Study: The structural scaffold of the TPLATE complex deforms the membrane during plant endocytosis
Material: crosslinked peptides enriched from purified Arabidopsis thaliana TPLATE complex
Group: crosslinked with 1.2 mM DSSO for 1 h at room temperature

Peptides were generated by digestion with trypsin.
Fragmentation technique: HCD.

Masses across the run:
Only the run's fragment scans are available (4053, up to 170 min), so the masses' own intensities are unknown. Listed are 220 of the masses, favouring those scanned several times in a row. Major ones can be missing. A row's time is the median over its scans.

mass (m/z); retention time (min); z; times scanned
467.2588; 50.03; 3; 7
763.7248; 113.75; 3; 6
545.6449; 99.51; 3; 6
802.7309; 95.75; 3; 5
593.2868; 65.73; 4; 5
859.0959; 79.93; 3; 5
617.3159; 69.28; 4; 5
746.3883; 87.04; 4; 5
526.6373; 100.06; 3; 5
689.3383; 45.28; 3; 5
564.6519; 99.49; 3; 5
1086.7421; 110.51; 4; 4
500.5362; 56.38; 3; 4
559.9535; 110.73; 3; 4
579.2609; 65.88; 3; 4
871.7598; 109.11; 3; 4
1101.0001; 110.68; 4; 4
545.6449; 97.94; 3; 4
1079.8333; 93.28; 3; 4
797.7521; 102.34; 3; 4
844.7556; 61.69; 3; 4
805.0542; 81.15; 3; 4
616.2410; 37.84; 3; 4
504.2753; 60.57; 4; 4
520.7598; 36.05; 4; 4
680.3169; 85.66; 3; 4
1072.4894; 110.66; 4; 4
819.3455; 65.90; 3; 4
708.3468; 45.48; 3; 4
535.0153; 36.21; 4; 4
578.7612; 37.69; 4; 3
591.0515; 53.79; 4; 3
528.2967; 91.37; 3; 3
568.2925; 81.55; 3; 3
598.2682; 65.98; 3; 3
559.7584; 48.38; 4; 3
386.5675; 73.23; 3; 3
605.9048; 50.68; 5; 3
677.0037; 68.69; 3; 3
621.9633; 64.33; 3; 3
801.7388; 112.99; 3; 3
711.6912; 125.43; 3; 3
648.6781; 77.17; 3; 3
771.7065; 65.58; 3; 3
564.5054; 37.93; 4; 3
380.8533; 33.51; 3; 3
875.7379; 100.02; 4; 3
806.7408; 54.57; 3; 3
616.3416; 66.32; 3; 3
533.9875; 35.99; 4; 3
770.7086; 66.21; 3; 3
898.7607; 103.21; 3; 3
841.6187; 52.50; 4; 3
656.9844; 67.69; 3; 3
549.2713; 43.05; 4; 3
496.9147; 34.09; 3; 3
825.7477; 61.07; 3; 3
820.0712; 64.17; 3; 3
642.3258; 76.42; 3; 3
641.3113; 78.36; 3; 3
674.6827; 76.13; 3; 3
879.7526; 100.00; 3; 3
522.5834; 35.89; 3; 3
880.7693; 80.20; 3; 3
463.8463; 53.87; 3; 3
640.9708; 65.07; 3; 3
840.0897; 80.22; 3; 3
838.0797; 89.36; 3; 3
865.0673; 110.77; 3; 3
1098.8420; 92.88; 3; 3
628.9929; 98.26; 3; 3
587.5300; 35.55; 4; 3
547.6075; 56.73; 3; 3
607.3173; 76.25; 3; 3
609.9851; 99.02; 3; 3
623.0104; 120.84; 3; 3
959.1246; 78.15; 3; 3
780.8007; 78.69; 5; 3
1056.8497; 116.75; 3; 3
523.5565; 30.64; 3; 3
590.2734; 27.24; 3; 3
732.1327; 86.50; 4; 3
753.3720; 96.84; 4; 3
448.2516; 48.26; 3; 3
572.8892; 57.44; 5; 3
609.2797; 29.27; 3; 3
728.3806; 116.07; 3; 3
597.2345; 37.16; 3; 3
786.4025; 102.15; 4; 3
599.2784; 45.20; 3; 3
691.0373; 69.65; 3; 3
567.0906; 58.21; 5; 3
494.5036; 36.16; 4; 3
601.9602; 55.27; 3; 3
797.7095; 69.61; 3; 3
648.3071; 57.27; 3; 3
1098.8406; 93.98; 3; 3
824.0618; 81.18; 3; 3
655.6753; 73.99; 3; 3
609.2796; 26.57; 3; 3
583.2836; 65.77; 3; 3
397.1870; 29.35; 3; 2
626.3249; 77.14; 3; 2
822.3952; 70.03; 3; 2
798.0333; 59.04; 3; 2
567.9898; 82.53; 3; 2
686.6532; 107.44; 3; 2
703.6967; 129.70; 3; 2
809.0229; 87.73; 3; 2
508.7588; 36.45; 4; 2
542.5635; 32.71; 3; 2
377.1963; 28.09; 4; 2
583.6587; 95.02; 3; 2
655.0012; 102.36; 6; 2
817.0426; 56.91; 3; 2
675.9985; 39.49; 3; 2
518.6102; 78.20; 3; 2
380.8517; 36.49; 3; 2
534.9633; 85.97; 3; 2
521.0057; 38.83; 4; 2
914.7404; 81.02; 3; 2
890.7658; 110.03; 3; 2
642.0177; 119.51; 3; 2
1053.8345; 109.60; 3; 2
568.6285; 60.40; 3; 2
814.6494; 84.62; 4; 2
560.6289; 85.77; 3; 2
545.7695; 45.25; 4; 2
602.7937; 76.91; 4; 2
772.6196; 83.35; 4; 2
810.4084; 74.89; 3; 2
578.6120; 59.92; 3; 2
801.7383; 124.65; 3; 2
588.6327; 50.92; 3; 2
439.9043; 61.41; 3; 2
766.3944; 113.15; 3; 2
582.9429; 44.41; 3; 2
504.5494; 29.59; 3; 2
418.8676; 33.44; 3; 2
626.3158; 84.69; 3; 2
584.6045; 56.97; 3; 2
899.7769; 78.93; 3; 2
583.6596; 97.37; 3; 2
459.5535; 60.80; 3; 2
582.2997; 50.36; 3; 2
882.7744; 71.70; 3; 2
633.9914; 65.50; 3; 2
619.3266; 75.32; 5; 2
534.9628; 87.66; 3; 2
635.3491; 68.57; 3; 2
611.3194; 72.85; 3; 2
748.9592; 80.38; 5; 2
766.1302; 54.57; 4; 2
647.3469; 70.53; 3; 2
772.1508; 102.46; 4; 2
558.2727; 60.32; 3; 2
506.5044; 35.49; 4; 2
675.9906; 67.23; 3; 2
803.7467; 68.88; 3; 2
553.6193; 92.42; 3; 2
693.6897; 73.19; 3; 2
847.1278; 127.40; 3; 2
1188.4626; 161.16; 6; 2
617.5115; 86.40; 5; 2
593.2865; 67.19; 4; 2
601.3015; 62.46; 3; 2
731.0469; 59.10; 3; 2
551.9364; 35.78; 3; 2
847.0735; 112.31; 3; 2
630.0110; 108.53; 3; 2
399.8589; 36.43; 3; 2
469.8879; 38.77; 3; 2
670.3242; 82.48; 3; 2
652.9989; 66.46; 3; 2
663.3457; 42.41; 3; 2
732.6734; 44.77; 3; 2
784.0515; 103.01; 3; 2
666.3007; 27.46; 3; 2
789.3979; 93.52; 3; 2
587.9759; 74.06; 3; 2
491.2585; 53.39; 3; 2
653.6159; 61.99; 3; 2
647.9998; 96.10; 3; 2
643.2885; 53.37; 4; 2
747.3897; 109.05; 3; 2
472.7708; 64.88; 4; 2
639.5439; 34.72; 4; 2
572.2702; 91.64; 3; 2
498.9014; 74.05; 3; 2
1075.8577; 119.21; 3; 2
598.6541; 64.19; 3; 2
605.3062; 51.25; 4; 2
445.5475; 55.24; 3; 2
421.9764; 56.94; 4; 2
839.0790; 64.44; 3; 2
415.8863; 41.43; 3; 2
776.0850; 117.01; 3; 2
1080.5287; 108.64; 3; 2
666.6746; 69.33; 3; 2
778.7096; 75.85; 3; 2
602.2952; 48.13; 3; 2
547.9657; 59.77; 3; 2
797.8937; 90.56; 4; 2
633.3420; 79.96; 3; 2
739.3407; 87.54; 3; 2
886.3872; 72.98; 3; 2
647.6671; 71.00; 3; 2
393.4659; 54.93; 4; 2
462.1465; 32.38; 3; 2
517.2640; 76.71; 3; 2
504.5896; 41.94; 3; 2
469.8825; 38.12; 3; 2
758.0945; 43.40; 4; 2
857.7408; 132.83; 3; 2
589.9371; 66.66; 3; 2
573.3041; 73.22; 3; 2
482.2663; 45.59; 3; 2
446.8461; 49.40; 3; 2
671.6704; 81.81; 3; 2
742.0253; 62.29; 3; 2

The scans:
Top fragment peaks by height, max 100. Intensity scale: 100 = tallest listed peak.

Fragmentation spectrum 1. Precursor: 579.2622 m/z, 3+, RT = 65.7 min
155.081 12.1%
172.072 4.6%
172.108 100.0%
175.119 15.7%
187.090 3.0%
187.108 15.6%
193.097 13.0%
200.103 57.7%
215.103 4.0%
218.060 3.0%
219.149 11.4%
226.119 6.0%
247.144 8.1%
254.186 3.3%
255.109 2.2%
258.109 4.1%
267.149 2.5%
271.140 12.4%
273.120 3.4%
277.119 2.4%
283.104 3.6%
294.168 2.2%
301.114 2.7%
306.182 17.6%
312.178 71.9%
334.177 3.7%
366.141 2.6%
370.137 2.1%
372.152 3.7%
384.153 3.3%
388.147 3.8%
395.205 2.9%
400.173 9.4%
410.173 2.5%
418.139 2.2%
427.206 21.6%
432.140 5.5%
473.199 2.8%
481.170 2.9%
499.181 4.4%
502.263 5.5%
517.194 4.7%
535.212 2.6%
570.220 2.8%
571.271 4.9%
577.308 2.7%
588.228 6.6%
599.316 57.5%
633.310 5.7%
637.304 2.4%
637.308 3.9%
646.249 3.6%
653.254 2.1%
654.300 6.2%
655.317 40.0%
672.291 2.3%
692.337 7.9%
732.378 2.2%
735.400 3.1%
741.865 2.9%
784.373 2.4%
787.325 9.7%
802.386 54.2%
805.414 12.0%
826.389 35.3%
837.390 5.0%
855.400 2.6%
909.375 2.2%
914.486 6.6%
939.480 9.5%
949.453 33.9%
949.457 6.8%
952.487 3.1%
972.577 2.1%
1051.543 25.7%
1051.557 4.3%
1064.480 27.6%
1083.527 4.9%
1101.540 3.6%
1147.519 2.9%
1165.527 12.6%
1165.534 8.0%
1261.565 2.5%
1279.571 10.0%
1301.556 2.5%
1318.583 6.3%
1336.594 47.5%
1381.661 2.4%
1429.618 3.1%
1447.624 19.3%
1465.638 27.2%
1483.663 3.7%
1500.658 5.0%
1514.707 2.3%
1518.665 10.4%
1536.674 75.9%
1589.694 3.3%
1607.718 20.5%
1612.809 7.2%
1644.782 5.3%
Candidate: (+57.02)-AAAEGNTDFFEVDHR (confidence 85%)
Identified fragments: [(175.119, "y_1"), (312.178, "y_2"), (427.206, "y_3"), (655.317, "y_5"), (802.386, "y_6"), (949.453, "y_7"), (1064.480, "y_8"), (1165.527, "y_9"), (1279.571, "y_10"), (1336.594, "y_11"), (1465.638, "y_12"), (1536.674, "y_13"), (1607.718, "y_14"), (200.103, "b_2"), (271.140, "b_3"), (672.291, "b_7"), (787.325, "b_8"), (294.168, "y_2-H2O"), (637.304, "y_5-H2O"), (784.373, "y_6-H2O"), (1147.519, "y_9-H2O"), (1261.565, "y_10-H2O"), (1318.583, "y_11-H2O"), (1447.624, "y_12-H2O"), (1518.665, "y_13-H2O"), (1589.694, "y_14-H2O"), (172.108, "a_2"), (172.072, "internal-GN"), (187.108, "internal-VD-CO"), (215.103, "internal-VD"), (255.109, "internal-GNT-H2O"), (258.109, "internal-AEG"), (273.120, "internal-GNT"), (277.119, "internal-FE"), (283.104, "internal-EGN-H2O"), (301.114, "internal-EGN"), (372.152, "internal-AEGN"), (388.147, "internal-GNTD"), (410.173, "internal-DFF")]

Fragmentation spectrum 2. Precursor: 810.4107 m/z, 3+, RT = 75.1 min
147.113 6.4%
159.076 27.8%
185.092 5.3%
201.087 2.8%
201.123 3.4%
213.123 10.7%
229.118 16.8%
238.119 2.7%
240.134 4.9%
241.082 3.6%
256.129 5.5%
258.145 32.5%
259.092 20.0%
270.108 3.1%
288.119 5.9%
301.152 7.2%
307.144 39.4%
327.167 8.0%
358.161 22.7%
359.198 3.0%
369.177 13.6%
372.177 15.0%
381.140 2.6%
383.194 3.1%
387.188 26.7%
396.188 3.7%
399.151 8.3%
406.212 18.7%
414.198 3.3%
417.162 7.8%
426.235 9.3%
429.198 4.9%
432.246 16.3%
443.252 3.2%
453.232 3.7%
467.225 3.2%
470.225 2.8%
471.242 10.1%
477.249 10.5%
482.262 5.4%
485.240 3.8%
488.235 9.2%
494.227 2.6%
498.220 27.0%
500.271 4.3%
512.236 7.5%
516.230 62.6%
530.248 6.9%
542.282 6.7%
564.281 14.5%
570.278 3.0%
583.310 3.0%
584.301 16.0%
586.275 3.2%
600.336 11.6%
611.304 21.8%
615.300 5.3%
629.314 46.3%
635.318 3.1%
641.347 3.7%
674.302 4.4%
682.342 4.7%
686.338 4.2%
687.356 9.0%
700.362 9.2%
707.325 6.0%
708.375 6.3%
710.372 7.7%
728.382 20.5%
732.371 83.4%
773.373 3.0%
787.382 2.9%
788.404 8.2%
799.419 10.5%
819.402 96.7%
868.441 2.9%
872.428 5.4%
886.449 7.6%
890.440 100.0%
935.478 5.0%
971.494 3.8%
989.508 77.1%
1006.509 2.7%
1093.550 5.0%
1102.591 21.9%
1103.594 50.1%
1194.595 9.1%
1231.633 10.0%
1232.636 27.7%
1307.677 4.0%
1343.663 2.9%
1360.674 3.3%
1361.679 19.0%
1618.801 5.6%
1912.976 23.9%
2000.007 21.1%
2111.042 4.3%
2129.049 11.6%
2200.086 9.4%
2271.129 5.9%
Candidate: SAAAESPSAVNHLTSAFTSPAPSTK (confidence 90%)
Identified fragments: [(147.113, "y_1"), (432.246, "y_4"), (600.336, "y_6"), (687.356, "y_7"), (788.404, "y_8"), (935.478, "y_9"), (1006.509, "y_10"), (1093.550, "y_11"), (1194.595, "y_12"), (1307.677, "y_13"), (1912.976, "y_19"), (2000.007, "y_20"), (2129.049, "y_21"), (2200.086, "y_22"), (2271.129, "y_23"), (159.076, "b_2"), (301.152, "b_4"), (583.310, "y_6-NH3"), (989.508, "y_10-NH3"), (2111.042, "y_21-H2O")]

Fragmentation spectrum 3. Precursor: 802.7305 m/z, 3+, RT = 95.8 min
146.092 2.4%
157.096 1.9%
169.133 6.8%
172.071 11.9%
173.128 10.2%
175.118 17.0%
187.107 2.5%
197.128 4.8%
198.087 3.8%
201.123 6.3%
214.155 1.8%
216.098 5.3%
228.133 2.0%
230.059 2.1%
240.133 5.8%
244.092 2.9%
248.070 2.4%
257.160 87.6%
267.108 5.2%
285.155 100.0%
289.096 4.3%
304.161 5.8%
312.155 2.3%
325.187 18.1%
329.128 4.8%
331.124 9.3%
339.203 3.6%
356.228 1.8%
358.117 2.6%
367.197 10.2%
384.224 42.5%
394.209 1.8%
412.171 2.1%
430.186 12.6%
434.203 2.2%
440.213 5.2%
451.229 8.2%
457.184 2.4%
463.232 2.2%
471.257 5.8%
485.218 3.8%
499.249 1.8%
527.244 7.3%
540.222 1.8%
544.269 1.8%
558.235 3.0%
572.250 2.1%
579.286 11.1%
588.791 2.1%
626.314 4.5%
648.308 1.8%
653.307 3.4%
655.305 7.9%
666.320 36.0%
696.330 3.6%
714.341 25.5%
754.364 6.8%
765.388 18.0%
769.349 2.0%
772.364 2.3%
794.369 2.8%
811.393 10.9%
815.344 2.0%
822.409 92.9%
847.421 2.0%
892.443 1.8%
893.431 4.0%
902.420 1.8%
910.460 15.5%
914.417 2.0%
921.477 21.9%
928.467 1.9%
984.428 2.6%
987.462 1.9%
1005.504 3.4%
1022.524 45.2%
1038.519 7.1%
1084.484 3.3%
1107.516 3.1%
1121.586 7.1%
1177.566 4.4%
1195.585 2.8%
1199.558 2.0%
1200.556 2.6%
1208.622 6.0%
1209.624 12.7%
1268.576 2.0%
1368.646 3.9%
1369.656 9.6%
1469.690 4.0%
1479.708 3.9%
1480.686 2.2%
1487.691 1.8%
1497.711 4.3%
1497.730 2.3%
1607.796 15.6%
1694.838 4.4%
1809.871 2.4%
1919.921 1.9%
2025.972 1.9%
Candidate: (+57.02)-NLVSQDPVQC(+57.02)SVTVGVSQFER (confidence 90%)
Identified fragments: [(175.118, "y_1"), (304.161, "y_2"), (451.229, "y_3"), (579.286, "y_4"), (666.320, "y_5"), (765.388, "y_6"), (822.409, "y_7"), (921.477, "y_8"), (1022.524, "y_9"), (1121.586, "y_10"), (1208.622, "y_11"), (1368.646, "y_12"), (172.071, "b_1"), (285.155, "b_2"), (384.224, "b_3"), (471.257, "b_4"), (714.341, "b_6"), (811.393, "b_7"), (910.460, "b_8"), (1038.519, "b_9"), (434.203, "y_3-NH3"), (648.308, "y_5-H2O"), (1005.504, "y_9-NH3"), (367.197, "b_3-NH3"), (696.330, "b_6-H2O"), (794.369, "b_7-NH3"), (892.443, "b_8-H2O"), (893.431, "b_8-NH3"), (1809.871, "b_17-H2O"), (257.160, "a_2"), (356.228, "a_3"), (157.096, "internal-VG"), (169.133, "internal-PV-CO"), (173.128, "internal-VT-CO"), (187.107, "internal-VS"), (197.128, "internal-PV"), (198.087, "internal-SQ-H2O"), (201.123, "internal-VT"), (216.098, "internal-SQ"), (228.133, "internal-VQ"), (230.059, "internal-C(+57.02)S-H2O"), (244.092, "internal-QD"), (248.070, "internal-C(+57.02)S"), (289.096, "internal-QC(+57.02)"), (312.155, "internal-DPV"), (325.187, "internal-PVQ"), (331.124, "internal-SQD"), (440.213, "internal-QDPV"), (485.218, "internal-PVQC(+57.02)"), (572.250, "internal-PVQC(+57.02)S")]

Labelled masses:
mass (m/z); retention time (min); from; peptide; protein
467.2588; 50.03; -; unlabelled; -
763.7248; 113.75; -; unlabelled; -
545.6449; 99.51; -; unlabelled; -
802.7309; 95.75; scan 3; (+57.02)-NLVSQDPVQC(+57.02)SVTVGVSQFER; TPLATE
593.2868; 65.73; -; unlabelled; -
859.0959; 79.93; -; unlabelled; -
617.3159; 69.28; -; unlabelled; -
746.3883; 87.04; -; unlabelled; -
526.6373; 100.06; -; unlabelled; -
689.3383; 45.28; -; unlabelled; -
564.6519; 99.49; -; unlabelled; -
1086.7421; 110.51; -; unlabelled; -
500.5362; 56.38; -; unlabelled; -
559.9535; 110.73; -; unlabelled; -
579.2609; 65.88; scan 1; (+57.02)-AAAEGNTDFFEVDHR; hypothetical protein (A0A178UDG0)
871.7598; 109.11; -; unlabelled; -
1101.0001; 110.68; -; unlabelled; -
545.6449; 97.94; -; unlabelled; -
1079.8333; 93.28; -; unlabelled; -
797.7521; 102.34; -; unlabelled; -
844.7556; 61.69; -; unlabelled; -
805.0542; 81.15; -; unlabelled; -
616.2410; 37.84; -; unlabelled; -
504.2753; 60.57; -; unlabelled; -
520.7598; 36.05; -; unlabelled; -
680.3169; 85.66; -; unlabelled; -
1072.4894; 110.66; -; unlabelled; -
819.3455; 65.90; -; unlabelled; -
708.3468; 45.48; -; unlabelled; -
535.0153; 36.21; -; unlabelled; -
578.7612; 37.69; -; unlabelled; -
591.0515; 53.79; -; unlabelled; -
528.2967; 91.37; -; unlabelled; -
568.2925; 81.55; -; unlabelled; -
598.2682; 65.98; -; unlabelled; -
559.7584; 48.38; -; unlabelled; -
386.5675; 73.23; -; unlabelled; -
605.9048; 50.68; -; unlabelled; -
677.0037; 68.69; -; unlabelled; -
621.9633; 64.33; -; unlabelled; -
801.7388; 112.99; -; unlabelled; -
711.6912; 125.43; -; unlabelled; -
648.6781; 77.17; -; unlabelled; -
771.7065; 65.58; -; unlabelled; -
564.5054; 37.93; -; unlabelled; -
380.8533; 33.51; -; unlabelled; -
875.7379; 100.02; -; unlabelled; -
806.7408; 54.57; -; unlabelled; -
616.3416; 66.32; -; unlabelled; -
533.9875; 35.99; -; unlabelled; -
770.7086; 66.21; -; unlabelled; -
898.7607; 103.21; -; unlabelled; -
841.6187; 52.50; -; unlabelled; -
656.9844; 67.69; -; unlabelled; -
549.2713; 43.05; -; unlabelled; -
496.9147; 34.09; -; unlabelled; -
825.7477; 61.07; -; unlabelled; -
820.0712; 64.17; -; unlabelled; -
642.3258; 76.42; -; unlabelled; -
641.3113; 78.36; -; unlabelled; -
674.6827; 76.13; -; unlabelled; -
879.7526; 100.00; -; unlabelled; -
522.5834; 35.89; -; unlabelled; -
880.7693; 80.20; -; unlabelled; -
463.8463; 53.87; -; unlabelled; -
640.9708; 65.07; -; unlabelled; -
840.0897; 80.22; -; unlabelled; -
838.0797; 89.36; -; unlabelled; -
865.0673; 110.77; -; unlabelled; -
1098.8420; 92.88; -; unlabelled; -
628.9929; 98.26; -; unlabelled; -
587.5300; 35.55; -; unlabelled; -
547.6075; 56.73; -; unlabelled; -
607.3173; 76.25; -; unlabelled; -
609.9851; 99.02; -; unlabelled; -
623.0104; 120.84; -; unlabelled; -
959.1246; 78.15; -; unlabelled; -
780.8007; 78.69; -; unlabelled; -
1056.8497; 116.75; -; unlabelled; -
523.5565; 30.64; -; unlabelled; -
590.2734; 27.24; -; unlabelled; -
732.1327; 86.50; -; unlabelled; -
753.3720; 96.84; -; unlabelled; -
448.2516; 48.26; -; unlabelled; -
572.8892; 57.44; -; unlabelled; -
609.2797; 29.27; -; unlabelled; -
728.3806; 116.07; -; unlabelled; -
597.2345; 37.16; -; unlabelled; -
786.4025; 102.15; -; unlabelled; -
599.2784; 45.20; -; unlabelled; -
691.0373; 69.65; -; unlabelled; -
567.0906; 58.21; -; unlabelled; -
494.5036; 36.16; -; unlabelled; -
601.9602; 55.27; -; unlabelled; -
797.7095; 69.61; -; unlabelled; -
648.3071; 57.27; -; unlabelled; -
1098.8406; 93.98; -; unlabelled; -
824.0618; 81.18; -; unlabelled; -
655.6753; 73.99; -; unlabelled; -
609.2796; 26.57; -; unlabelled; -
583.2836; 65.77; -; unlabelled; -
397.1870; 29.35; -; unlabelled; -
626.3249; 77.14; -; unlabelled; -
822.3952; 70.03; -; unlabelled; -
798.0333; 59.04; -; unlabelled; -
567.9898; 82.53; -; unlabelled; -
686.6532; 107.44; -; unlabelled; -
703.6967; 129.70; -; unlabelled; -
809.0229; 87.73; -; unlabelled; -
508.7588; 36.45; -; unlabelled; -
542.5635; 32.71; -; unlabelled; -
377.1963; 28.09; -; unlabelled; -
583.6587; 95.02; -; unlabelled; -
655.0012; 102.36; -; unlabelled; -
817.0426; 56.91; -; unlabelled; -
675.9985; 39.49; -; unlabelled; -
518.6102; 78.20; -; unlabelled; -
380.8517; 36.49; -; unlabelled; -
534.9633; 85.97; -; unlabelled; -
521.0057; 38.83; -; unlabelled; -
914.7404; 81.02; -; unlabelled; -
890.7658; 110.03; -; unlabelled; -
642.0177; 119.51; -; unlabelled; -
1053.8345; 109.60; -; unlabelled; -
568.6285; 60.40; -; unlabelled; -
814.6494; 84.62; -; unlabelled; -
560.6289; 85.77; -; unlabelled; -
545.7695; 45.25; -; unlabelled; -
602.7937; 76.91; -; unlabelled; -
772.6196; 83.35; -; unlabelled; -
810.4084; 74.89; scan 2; SAAAESPSAVNHLTSAFTSPAPSTK; TWD40-2
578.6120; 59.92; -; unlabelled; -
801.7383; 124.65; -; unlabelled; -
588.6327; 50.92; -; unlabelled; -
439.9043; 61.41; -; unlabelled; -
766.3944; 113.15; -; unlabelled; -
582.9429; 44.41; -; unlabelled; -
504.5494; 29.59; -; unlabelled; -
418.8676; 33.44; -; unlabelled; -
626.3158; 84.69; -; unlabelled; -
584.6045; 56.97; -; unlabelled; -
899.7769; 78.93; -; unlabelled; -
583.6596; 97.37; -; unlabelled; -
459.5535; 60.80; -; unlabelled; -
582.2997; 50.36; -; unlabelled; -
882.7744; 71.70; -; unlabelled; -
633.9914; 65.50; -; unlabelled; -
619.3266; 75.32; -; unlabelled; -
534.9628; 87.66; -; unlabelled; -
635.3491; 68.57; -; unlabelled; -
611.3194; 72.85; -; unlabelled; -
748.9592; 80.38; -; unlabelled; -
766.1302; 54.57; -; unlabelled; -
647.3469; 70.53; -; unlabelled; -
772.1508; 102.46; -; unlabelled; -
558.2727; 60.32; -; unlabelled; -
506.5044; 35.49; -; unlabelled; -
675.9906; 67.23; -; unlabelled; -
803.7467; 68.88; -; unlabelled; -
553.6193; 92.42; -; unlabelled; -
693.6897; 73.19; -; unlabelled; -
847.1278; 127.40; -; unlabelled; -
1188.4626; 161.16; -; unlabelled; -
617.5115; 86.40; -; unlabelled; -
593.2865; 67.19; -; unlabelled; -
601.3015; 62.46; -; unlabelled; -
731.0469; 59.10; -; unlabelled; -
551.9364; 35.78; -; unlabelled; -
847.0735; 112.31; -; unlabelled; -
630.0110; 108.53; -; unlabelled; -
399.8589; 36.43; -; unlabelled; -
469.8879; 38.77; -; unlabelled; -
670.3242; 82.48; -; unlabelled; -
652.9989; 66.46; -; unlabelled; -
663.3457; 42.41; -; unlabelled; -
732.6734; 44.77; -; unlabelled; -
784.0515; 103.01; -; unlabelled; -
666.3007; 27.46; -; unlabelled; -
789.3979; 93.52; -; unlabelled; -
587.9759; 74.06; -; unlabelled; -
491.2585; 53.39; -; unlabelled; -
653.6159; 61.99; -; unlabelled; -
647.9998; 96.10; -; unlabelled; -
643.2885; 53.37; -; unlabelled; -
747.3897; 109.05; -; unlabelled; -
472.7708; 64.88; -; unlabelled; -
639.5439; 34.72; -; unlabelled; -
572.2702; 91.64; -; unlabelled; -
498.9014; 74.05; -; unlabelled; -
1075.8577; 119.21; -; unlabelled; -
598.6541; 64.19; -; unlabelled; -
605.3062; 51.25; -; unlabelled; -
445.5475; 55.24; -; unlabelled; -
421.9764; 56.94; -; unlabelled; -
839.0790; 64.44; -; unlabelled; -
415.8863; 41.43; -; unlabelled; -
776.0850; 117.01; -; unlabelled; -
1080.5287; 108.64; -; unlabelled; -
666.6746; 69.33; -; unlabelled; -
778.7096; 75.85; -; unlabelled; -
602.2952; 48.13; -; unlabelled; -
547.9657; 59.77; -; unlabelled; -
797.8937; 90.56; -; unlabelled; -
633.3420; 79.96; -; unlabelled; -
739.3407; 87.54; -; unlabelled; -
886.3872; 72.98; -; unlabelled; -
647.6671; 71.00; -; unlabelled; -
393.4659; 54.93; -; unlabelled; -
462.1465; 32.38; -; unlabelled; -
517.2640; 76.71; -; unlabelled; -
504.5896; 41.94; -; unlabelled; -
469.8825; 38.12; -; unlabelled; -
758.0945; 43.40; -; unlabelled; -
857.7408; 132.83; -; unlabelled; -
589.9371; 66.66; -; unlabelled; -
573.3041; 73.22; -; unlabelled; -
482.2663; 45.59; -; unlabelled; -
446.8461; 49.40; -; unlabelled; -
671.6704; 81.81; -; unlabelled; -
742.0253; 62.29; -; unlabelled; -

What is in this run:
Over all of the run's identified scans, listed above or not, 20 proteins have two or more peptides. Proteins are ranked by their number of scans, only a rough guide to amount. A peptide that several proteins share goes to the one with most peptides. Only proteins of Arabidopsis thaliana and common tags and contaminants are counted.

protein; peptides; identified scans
Protein TPLATE (TPLATE, F4J8D3); 12; 27
Transducin/WD40 repeat-like superfamily protein (AN1_LOCUS15418, A0A654FHP1); 16; 22
Transducin/WD40 repeat-like superfamily protein (TWD40-2, F4KIH8); 9; 12
Calcium-binding EF hand family protein (AN1_LOCUS2300, A0A654ECX6); 8; 11
SH3 domain-containing protein (TASH3, F4IL68); 7; 10
hypothetical protein (AXX17_At5g56720, A0A178UDG0); 5; 7
Coatomer subunit zeta (AT9943_LOCUS1327, A0A7G2DVM6); 3; 5
Calcium-binding EF hand family protein (ATEH1, Q9LM78); 4; 4
DEAD-box ATP-dependent RNA helicase 37 (RH37, Q84W89); 3; 4
Tubulin alpha-2 chain (TUBA2, B9DGT7); 3; 4
Histone-binding protein MSI1 (MSI1, O22467); 3; 3
Biotin carboxylase, chloroplastic (CAC2, O04983); 2; 3
Eukaryotic initiation factor 4A-III homolog (EIF4A3, Q94A52); 2; 2
Protein PHYTOCHROME-DEPENDENT LATE-FLOWERING (PHL, F4IDB2); 2; 2
Eukaryotic translation initiation factor 5A-2 (ELF5A-2, Q93VP3); 2; 2
Protein RRC1 (RRC1, Q9C5J3); 2; 2
Trypsin (P00761, Sus scrofa), a common contaminant; 2; 2
Uncharacterized protein (AXX17_At3g44550, A0A178V8C7); 2; 2
Protein kinase domain-containing protein (At1g16270, A0A5S9UQU0); 2; 2
Flocculation protein (DUF1296) (At3g07660, Q0WUY5); 2; 2